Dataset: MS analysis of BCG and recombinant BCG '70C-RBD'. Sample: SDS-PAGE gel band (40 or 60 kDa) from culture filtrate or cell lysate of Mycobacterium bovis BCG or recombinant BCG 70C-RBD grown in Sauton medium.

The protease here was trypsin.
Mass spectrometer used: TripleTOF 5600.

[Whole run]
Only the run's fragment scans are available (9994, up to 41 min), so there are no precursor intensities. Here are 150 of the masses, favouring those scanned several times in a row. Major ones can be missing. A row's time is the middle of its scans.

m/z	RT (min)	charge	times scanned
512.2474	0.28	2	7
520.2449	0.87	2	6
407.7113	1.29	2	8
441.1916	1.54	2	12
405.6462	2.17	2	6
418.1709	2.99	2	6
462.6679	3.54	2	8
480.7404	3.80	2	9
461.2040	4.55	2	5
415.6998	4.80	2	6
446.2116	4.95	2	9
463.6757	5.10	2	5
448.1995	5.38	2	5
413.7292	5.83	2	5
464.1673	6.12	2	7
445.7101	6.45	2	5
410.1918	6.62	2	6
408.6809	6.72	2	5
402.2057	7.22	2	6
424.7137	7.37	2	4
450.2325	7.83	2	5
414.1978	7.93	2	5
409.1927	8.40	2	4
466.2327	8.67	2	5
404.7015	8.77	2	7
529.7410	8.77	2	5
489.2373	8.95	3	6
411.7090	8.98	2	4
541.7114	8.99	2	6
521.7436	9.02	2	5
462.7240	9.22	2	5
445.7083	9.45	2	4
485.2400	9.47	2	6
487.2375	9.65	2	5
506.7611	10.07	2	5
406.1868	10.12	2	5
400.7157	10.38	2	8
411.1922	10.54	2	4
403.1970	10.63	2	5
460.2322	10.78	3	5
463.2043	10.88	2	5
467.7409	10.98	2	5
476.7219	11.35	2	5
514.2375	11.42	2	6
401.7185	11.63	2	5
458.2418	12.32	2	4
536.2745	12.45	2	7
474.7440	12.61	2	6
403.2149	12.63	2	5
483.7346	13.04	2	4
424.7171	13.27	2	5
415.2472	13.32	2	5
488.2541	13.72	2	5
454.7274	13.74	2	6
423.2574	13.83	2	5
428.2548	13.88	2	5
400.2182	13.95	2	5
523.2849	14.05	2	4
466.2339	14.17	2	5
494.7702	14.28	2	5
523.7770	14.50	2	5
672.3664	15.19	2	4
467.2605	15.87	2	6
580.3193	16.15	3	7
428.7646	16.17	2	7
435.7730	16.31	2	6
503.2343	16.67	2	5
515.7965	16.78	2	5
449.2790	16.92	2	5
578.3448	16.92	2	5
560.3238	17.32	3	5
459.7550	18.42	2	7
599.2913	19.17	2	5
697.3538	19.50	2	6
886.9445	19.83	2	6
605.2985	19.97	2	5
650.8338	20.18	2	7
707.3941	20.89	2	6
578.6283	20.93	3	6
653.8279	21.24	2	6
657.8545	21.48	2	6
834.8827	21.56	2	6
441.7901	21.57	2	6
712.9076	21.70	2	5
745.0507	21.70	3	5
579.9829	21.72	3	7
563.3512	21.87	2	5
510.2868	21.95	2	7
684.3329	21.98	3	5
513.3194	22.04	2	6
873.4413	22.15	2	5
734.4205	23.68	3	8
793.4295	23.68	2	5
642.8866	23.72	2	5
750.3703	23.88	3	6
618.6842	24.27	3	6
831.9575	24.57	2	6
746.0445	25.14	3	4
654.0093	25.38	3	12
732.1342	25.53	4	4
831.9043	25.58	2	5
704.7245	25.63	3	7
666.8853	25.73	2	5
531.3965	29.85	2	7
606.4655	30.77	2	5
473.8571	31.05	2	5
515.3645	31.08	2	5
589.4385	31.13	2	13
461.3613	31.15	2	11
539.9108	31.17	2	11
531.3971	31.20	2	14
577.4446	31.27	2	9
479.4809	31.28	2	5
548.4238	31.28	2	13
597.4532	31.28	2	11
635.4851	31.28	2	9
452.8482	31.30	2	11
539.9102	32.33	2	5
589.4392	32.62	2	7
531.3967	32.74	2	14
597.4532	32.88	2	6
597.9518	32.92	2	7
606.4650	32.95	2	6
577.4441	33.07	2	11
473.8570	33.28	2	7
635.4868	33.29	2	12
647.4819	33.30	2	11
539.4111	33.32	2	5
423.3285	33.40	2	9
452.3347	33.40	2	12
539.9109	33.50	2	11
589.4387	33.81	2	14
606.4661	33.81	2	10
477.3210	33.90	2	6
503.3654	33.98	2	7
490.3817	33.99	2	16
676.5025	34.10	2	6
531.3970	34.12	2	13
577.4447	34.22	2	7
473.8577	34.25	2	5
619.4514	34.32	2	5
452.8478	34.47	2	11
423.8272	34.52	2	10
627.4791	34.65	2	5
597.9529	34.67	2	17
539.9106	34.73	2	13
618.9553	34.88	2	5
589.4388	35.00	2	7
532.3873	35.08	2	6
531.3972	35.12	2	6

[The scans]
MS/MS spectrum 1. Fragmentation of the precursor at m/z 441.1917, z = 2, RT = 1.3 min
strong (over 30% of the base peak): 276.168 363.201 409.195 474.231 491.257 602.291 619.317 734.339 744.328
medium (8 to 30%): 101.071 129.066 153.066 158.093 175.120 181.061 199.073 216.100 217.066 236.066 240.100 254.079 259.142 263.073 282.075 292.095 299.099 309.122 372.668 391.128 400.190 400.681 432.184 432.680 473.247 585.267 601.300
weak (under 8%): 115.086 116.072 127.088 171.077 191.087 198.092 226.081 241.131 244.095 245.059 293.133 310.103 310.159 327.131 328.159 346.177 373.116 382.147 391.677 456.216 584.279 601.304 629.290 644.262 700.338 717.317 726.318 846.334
Peptide matches:
1. M[Oxidation]DQQSTR [0.99]
Explained peaks:
101.071: immonium Q
158.093: y(1)-NH3
175.120: y(1)
198.092: int QS-H2O
199.073: b(2)-CH4SO
216.100: int QS
244.095: int DQ
245.059: b(2)-H2O
259.142: y(2)-NH3
263.073: b(2)
276.168: y(2)
310.159: y(5)++
327.131: b(3)-CH4SO
346.177: y(3)-NH3
363.201: y(3)
373.116: b(3)-H2O
391.128: b(3)
409.195: prec-CH4SO++
432.184: prec-H2O++
432.680: prec-NH3++
473.247: y(4)-H2O
474.231: y(4)-NH3
491.257: y(4)
601.304: y(5)-H2O
602.291: y(5)-NH3
619.317: y(5)
717.317: y(6)-NH3
734.339: y(6)

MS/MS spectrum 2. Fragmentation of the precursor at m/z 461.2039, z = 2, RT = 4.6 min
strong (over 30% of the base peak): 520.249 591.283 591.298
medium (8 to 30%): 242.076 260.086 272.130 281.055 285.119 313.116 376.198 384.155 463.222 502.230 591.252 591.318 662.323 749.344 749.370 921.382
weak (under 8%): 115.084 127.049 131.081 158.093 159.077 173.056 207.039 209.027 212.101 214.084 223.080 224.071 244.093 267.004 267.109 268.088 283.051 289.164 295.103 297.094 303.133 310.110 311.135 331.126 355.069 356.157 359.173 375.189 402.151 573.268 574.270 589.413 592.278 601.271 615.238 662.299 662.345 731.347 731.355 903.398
Peptide matches:
1. GDSAAGSSGGR [0.99]
Explained peaks:
131.081: int SA-CO
158.093: y(1)-NH3
159.077: int SA
173.056: b(2)
242.076: b(3)-H2O
260.086: b(3)
272.130: y(3)-NH3
289.164: y(3)
303.133: a(4)
313.116: b(4)-H2O
331.126: b(4)
359.173: y(4)-NH3
375.189: y(9)++
376.198: y(4)
384.155: b(5)-H2O
402.151: b(5)
463.222: y(5)
502.230: y(6)-H2O
520.249: y(6)
573.268: y(7)-H2O
574.270: y(7)-NH3
591.283: y(7)
592.278: y(7) isotope
615.238: b(8)-H2O
662.323: y(8)
731.347: y(9)-H2O
749.344: y(9)

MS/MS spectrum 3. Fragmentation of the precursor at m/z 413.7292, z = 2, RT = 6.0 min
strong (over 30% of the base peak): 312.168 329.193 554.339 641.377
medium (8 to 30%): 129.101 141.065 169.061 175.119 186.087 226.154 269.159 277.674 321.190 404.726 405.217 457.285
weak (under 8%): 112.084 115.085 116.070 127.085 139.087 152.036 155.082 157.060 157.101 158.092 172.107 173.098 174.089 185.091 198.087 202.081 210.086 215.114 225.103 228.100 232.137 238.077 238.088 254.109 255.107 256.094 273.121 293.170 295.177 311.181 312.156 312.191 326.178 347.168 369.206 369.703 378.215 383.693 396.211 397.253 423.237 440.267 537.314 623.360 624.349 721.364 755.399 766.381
Peptide matches:
1. ANSPKPGR [0.99]
Explained peaks:
112.084: immonium R-NH3
127.085: int PG-CO
155.082: int PG
157.101: int SP-CO
158.092: a(2)
169.061: b(2)-NH3
174.089: int NS-CO
175.119: y(1)
185.091: int SP
186.087: b(2)
202.081: int NS
215.114: y(2)-NH3
226.154: int PK
232.137: y(2)
255.107: b(3)-H2O
256.094: b(3)-NH3
269.159: y(5)-NH3++
273.121: b(3)
277.674: y(5)++
311.181: y(3)-H2O
312.168: y(3)-NH3
312.191: y(6)-H2O++
321.190: y(6)++
329.193: y(3)
369.206: y(7)-H2O++
369.703: y(7)-NH3++
378.215: y(7)++
404.726: prec-H2O++
405.217: prec-NH3++
440.267: y(4)-NH3
457.285: y(4)
537.314: y(5)-NH3
554.339: y(5)
623.360: y(6)-H2O
624.349: y(6)-NH3
641.377: y(6)
755.399: y(7)

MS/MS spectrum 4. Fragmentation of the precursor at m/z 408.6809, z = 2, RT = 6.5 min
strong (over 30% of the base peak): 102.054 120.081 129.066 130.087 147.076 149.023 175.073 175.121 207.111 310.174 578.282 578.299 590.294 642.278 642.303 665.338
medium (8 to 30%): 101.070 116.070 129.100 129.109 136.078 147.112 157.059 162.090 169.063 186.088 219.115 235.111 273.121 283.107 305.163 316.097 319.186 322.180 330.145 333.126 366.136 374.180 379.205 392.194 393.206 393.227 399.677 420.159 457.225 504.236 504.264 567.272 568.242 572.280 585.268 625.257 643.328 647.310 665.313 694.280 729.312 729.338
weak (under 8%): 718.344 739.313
Peptide matches:
1. SSGQM[Oxidation]YK [0.99]
Explained peaks:
101.070: immonium Q
129.100: y(1)-H2O
130.087: y(1)-NH3
136.078: immonium Y
147.076: a(2)
147.112: y(1)
157.059: b(2)-H2O
175.073: b(2)
273.121: int SGQ
310.174: y(2)
333.126: int GQM[Oxidation]
393.206: y(3)-CH4SO
399.677: prec-H2O++
420.159: int SGQM[Oxidation]
457.225: y(3)
568.242: y(4)-NH3
578.299: y(5)-CH4SO
585.268: y(4)
625.257: y(5)-NH3
642.303: y(5)
665.313: y(6)-CH4SO
729.312: y(6)

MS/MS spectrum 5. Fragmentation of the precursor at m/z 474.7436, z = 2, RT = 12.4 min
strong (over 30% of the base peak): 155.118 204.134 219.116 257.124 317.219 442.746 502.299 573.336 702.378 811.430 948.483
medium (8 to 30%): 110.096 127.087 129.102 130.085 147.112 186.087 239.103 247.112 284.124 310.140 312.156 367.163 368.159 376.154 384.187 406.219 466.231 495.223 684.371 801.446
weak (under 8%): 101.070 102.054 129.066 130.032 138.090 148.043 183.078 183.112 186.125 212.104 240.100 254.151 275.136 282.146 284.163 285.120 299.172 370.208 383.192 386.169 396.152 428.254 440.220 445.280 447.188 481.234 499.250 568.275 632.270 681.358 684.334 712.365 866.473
Peptide matches:
1. M[Oxidation]VEAGQLGK [0.99]
Explained peaks:
101.070: immonium Q
102.054: immonium E
129.066: int AG
129.102: y(1)-H2O
130.085: y(1)-NH3
147.112: y(1)
183.112: b(2)-CH4SO
186.087: int GQ
186.125: y(2)-H2O
204.134: y(2)
219.116: a(2)
247.112: b(2)
257.124: int AGQ
299.172: int GQL
312.156: b(3)-CH4SO
317.219: y(3)
370.208: int AGQL
376.154: b(3)
383.192: b(4)-CH4SO
386.169: int EAGQ
428.254: y(4)-NH3
440.220: b(5)-CH4SO
442.746: prec-CH4SO++
445.280: y(4)
447.188: b(4)
466.231: prec-NH3++
502.299: y(5)
568.275: b(6)-CH4SO
573.336: y(6)
632.270: b(6)
681.358: b(7)-CH4SO
684.371: y(7)-H2O
702.378: y(7)
801.446: y(8)
948.483: prec

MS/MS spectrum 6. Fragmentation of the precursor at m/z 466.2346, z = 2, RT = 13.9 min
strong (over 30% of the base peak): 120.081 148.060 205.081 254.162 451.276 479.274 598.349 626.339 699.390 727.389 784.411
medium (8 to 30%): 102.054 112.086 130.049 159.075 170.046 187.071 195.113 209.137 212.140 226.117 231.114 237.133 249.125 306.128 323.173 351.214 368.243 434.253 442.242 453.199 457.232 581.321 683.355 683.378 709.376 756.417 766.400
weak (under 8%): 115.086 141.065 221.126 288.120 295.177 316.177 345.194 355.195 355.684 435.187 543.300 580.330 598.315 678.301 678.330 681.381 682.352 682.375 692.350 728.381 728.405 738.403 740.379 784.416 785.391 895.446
Peptide matches:
1. RPPQFTGE [0.99]
Explained peaks:
102.054: immonium E
112.086: immonium R-NH3
120.081: immonium F
130.049: y(1)-H2O
141.065: int TG-H2O
148.060: y(1)
159.075: int TG
187.071: y(2)-H2O
195.113: int PP
205.081: y(2)
221.126: int FT-CO
226.117: int PQ
231.114: int FT-H2O
237.133: b(2)-NH3
249.125: int FT
254.162: b(2)
288.120: y(3)-H2O
306.128: y(3)
323.173: int PPQ
351.214: b(3)
355.195: b(6)-H2O++
355.684: b(6)-NH3++
435.187: y(4)-H2O
451.276: a(4)
453.199: y(4)
457.232: prec-H2O++
479.274: b(4)
598.349: a(5)
626.339: b(5)
678.301: y(6)
699.390: a(6)
709.376: b(6)-H2O
727.389: b(6)
728.381: b(6) isotope
728.405: b(6) isotope
756.417: a(7)
766.400: b(7)-H2O
784.411: b(7)

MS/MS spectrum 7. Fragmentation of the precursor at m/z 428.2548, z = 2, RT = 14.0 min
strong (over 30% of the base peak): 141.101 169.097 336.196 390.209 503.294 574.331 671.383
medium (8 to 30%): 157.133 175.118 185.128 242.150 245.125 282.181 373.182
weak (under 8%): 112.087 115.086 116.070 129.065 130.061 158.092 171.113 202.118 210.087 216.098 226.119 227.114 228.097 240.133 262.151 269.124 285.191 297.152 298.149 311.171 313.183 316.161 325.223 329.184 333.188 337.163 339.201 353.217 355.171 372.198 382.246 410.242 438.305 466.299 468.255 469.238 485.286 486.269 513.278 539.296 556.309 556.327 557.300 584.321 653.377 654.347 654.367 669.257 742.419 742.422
Peptide matches:
1. LAPALGASR [0.99]
Explained peaks:
112.087: immonium R-NH3
129.065: int GA
141.101: int AP-CO
157.133: a(2)
158.092: y(1)-NH3
169.097: int AP
171.113: int LG
175.118: y(1)
185.128: b(2)
216.098: int GAS
240.133: int APA
242.150: int ALG
245.125: y(2)-NH3
262.151: y(2)
282.181: b(3)
313.183: int ALGA
316.161: y(3)-NH3
325.223: a(4)
329.184: int LGAS
333.188: y(3)
336.196: y(7)++
339.201: int PALG
353.217: b(4)
372.198: y(4)-H2O
373.182: y(4)-NH3
390.209: y(4)
410.242: int PALGA
438.305: a(5)
466.299: b(5)
485.286: y(5)-H2O
486.269: y(5)-NH3
503.294: y(5)
557.300: y(6)-NH3
574.331: y(6)
653.377: y(7)-H2O
671.383: y(7)
742.422: y(8)

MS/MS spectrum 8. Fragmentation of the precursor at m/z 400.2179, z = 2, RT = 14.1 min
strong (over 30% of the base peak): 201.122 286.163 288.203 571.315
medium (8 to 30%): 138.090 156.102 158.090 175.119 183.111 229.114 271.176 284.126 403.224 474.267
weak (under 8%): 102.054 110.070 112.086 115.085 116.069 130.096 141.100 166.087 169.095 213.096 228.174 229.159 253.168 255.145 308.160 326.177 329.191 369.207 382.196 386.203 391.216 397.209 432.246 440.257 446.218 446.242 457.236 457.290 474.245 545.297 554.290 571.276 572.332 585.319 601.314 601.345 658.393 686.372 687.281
Peptide matches:
1. EVPADLR [0.99]
Explained peaks:
102.054: a(1)
112.086: immonium R-NH3
141.100: int PA-CO
158.090: y(1)-NH3
169.095: int PA
175.119: y(1)
201.122: a(2)
229.114: b(2)
271.176: y(2)-NH3
284.126: int PAD
286.163: y(5)++
288.203: y(2)
308.160: b(3)-H2O
326.177: b(3)
369.207: a(4)
386.203: y(3)-NH3
391.216: prec-H2O++
397.209: b(4)
403.224: y(3)
457.236: y(4)-NH3
474.267: y(4)
554.290: y(5)-NH3
571.315: y(5)

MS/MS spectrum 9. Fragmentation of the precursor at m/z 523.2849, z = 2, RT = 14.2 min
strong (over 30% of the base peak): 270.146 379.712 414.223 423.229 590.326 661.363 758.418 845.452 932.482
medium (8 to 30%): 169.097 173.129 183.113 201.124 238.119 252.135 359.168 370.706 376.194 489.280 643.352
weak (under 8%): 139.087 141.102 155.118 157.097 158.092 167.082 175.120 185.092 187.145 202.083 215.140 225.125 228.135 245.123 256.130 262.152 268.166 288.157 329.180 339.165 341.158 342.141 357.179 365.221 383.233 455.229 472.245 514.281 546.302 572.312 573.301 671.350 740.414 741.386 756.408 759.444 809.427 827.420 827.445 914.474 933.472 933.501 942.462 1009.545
Peptide matches:
1. LSSPATLNSR [0.99]
Explained peaks:
141.102: int PA-CO
157.097: int SP-CO
158.092: y(1)-NH3
167.082: int SP-H2O
169.097: int PA
173.129: a(2)
175.120: y(1)
183.113: b(2)-H2O
185.092: int SP
187.145: int TL-CO
201.124: b(2)
202.083: int NS
215.140: int TL
228.135: int LN
238.119: int SPA-H2O
245.123: y(2)-NH3
256.130: int SPA
262.152: y(2)
270.146: b(3)-H2O
288.157: b(3)
329.180: int TLN
357.179: int SPAT
359.168: y(3)-NH3
370.706: y(7)-H2O++
376.194: y(3)
379.712: y(7)++
383.233: int PATL
414.223: y(8)-H2O++
423.229: y(8)++
489.280: y(4)
514.281: prec-H2O++
572.312: y(5)-H2O
573.301: y(5)-NH3
590.326: y(5)
643.352: y(6)-H2O
661.363: y(6)
740.414: y(7)-H2O
741.386: y(7)-NH3
758.418: y(7)
827.445: y(8)-H2O
845.452: y(8)
914.474: y(9)-H2O
932.482: y(9)
933.472: y(9) isotope
933.501: y(9) isotope

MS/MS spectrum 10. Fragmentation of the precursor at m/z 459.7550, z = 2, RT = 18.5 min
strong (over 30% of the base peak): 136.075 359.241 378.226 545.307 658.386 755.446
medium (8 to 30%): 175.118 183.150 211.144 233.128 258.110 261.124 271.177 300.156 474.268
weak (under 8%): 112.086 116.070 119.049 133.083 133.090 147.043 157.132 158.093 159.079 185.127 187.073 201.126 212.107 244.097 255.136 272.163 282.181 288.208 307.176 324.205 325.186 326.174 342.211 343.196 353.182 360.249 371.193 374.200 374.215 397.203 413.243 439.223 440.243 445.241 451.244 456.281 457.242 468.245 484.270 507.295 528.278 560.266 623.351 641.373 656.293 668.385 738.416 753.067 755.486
Peptide matches:
1. YPLADALR [0.99]
Explained peaks:
112.086: immonium R-NH3
136.075: immonium Y
157.132: int LA-CO
158.093: y(1)-NH3
159.079: int AD-CO
175.118: y(1)
183.150: int PL-CO
185.127: int LA
187.073: int AD
211.144: int PL
233.128: a(2)
258.110: int ADA
261.124: b(2)
271.177: y(2)-NH3
282.181: int PLA
288.208: y(2)
300.156: int LAD
342.211: y(3)-NH3
359.241: y(3)
360.249: y(3) isotope
371.193: int LADA
374.200: b(3)
378.226: y(7)++
397.203: int PLAD
445.241: b(4)
451.244: prec-NH3++
457.242: y(4)-NH3
468.245: int PLADA
474.268: y(4)
528.278: y(5)-NH3
545.307: y(5)
560.266: b(5)
641.373: y(6)-NH3
658.386: y(6)
738.416: y(7)-NH3
755.446: y(7)

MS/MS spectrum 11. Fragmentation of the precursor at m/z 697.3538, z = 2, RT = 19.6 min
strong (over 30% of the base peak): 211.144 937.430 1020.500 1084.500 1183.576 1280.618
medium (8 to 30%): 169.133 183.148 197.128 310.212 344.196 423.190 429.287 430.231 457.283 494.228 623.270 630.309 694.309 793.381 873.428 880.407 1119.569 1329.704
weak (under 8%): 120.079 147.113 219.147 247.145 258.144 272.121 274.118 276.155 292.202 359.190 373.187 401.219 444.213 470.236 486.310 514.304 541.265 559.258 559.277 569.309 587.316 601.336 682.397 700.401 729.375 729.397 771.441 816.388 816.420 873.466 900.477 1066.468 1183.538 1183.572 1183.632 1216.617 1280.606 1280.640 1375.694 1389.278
Peptide matches:
1. LPVFGSVAEAM[Oxidation]EK [0.99]
Explained peaks:
120.079: immonium F
147.113: y(1)
169.133: int PV-CO
183.148: a(2)
197.128: int PV
211.144: b(2)
219.147: int VF-CO
247.145: int VF
258.144: y(2)-H2O
272.121: int AEA
276.155: y(2)
292.202: b(3)-H2O
310.212: b(3)
344.196: int PVF
359.190: y(3)-CH4SO
401.219: int PVFG
423.190: y(3)
429.287: a(4)
430.231: y(4)-CH4SO
457.283: b(4)
486.310: a(5)
494.228: y(4)
514.304: b(5)
559.277: y(5)-CH4SO
587.316: int PVFGSV
601.336: b(6)
623.270: y(5)
630.309: y(6)-CH4SO
682.397: b(7)-H2O
694.309: y(6)
700.401: b(7)
729.375: y(7)-CH4SO
771.441: b(8)
793.381: y(7)
816.420: y(8)-CH4SO
873.428: y(9)-CH4SO
880.407: y(8)
900.477: b(9)
937.430: y(9)
1020.500: y(10)-CH4SO
1084.500: y(10)
1119.569: y(11)-CH4SO
1183.572: y(11)
1216.617: y(12)-CH4SO
1280.618: y(12)

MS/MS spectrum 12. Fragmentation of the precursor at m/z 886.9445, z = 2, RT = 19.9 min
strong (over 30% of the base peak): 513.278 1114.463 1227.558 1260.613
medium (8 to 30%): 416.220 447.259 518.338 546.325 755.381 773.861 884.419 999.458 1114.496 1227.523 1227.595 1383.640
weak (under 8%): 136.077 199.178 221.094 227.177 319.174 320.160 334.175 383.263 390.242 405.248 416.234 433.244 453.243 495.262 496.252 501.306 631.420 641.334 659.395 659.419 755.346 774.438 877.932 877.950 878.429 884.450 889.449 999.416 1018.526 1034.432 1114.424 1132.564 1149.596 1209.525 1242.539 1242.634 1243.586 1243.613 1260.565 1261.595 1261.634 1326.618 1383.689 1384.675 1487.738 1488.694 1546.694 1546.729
Peptide matches:
1. LLYGVIDDENQPPGSR [0.99]
Explained peaks:
136.077: immonium Y
199.178: a(2)
221.094: int YG
227.177: b(2)
319.174: y(3)
320.160: int YGV
334.175: int LYG
390.242: b(3)
416.220: y(4)
433.244: int LYGV
447.259: b(4)
495.262: y(5)-H2O
496.252: y(5)-NH3
513.278: y(5)
518.338: a(5)
546.325: b(5)
631.420: a(6)
641.334: y(6)
659.419: b(6)
755.381: y(7)
773.861: y(14)++
774.438: b(7)
877.932: prec-H2O++
878.429: prec-NH3++
884.419: y(8)
889.449: b(8)
999.458: y(9)
1018.526: b(9)
1114.463: y(10)
1132.564: b(10)
1209.525: y(11)-H2O
1227.558: y(11)
1242.634: b(11)-H2O
1243.586: b(11)-NH3
1260.613: b(11)
1261.634: b(11) isotope
1326.618: y(12)
1383.640: y(13)
1546.729: y(14)

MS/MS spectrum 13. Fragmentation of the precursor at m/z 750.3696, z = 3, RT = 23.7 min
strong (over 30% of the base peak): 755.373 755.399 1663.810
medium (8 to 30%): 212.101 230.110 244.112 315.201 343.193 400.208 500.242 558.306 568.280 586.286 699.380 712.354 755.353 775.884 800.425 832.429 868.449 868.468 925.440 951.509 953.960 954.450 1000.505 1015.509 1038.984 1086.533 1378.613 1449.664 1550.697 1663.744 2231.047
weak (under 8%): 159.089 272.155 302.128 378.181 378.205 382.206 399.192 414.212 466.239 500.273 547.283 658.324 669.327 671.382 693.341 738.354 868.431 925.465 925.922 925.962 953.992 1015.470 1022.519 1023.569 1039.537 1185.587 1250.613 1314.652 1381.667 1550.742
Peptide matches:
1. ATGLGWLTAEYAM[Oxidation]LPSATHSR [0.99]
Explained peaks:
212.101: b(3)-H2O
230.110: b(3)
272.155: int TGL
315.201: a(4)
343.193: b(4)
378.205: y(7)++
382.206: b(5)-H2O
400.208: b(5)
414.212: int GLGW
500.273: y(4)
558.306: a(6)
568.280: b(6)-H2O
586.286: b(6)
658.324: y(6)
671.382: a(7)
699.380: b(7)
738.354: y(7)-NH3
755.373: y(7)
775.884: y(14)++
800.425: b(8)
832.429: y(15)++
868.468: y(8)
925.440: y(16)++
951.509: y(9)-CH4SO
953.960: y(17)++
954.450: y(17)++ isotope
1000.505: b(10)
1015.509: y(9)
1038.984: y(19)++
1086.533: y(10)
1185.587: y(11)-CH4SO
1314.652: y(12)-CH4SO
1378.613: y(12)
1381.667: b(13)
1449.664: y(13)
1550.742: y(14)
1663.810: y(15)

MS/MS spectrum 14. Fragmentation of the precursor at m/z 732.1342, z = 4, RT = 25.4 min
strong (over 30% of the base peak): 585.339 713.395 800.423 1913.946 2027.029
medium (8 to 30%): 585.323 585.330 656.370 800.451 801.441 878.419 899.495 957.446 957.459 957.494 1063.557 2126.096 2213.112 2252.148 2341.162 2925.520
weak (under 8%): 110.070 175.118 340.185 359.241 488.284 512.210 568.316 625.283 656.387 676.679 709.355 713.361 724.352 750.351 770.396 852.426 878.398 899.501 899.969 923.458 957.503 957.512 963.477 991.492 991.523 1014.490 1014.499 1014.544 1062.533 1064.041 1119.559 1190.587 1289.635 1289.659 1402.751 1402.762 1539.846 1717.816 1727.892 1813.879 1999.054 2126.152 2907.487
Peptide matches:
1. VPGPHFDAGIAGAVLHSTADLVSGAPELAR [0.99]
Explained peaks:
110.070: immonium H
175.118: y(1)
340.185: int PEL
359.241: y(3)
488.284: y(4)
568.316: y(5)-NH3
585.339: y(5)
656.370: y(6)
709.355: b(22)+++
713.395: y(7)
750.351: b(7)
770.396: b(16)++
800.423: y(8)
878.419: b(9)
899.495: y(9)
899.969: b(19)++
957.494: b(20)++
991.492: b(10)
1062.533: b(11)
1063.557: b(22)++
1064.041: b(22)++ isotope
1119.559: b(12)
1190.587: b(13)
1289.659: b(14)
1402.751: b(15)
1539.846: b(16)
1727.892: b(18)
1913.946: b(20)
1999.054: a(21)
2027.029: b(21)
2126.096: b(22)
2213.112: b(23)
2252.148: b(24)-H2O
2341.162: b(25)
2925.520: prec

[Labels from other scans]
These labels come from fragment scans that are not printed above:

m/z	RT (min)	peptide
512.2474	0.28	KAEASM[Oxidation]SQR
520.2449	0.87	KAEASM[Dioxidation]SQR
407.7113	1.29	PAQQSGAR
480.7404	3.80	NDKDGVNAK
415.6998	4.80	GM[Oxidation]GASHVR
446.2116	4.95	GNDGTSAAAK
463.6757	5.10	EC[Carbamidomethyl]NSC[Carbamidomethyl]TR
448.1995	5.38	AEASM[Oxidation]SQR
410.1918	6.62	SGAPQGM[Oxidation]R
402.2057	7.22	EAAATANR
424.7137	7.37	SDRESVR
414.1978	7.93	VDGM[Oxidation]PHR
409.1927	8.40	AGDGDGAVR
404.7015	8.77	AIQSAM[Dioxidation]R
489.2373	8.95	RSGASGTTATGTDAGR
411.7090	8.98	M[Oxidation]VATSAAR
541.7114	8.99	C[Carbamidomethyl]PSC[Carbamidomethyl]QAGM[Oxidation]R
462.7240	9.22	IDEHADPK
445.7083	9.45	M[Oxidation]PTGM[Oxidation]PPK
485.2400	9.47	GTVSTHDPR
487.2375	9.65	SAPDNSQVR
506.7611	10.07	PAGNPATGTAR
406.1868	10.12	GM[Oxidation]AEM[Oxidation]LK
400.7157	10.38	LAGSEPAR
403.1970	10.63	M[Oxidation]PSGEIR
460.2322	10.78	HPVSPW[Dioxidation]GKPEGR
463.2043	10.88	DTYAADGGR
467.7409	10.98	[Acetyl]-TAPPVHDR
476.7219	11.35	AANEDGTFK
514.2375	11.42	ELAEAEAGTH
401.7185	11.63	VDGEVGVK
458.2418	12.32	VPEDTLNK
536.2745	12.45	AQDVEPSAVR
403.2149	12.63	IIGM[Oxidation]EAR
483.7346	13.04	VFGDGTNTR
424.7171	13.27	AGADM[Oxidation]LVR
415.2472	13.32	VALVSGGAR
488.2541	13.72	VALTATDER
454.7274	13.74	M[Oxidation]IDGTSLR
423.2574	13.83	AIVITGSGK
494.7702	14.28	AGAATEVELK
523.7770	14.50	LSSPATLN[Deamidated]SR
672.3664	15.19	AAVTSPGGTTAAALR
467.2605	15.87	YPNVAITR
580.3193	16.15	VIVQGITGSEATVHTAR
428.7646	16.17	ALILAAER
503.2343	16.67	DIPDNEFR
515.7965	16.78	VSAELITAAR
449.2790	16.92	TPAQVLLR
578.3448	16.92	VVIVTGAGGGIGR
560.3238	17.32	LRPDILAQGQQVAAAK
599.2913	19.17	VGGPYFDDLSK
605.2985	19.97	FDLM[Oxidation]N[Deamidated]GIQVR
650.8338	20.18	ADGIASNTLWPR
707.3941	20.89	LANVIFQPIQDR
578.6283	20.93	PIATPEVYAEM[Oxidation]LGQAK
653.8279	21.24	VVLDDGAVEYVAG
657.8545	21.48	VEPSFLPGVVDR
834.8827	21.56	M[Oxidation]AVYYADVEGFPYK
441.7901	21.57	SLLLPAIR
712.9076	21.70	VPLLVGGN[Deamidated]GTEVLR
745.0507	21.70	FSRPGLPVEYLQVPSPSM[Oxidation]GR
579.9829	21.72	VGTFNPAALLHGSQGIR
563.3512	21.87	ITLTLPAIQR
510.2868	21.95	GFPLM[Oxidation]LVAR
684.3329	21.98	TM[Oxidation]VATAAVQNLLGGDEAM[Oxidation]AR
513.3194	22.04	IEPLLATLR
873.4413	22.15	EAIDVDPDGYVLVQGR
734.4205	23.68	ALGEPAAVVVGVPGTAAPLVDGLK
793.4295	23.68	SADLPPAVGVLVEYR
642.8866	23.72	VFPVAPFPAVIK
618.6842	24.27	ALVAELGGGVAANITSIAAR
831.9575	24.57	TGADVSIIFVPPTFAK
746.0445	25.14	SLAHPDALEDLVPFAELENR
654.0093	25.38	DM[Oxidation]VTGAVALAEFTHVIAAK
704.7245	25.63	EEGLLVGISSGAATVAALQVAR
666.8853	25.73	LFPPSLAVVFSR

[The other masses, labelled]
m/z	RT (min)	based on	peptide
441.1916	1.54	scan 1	M[Oxidation]DQQSTR
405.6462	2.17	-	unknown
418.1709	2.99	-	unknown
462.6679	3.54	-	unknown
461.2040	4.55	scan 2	GDSAAGSSGGR
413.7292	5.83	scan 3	ANSPKPGR
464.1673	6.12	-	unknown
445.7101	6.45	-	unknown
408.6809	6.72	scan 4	SSGQM[Oxidation]YK
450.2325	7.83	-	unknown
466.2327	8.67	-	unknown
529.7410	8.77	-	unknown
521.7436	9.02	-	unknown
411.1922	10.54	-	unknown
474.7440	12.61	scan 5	M[Oxidation]VEAGQLGK
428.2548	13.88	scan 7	LAPALGASR
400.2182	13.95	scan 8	EVPADLR
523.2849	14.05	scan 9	LSSPATLNSR
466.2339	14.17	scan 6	RPPQFTGE
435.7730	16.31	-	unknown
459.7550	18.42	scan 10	YPLADALR
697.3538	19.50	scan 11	LPVFGSVAEAM[Oxidation]EK
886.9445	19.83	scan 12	LLYGVIDDENQPPGSR
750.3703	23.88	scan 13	ATGLGWLTAEYAM[Oxidation]LPSATHSR
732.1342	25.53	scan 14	VPGPHFDAGIAGAVLHSTADLVSGAPELAR
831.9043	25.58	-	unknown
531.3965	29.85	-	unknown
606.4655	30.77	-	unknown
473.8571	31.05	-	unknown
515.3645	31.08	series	likely a PEG-type polymer or detergent, one of a series 44.026 Da apart in neutral mass
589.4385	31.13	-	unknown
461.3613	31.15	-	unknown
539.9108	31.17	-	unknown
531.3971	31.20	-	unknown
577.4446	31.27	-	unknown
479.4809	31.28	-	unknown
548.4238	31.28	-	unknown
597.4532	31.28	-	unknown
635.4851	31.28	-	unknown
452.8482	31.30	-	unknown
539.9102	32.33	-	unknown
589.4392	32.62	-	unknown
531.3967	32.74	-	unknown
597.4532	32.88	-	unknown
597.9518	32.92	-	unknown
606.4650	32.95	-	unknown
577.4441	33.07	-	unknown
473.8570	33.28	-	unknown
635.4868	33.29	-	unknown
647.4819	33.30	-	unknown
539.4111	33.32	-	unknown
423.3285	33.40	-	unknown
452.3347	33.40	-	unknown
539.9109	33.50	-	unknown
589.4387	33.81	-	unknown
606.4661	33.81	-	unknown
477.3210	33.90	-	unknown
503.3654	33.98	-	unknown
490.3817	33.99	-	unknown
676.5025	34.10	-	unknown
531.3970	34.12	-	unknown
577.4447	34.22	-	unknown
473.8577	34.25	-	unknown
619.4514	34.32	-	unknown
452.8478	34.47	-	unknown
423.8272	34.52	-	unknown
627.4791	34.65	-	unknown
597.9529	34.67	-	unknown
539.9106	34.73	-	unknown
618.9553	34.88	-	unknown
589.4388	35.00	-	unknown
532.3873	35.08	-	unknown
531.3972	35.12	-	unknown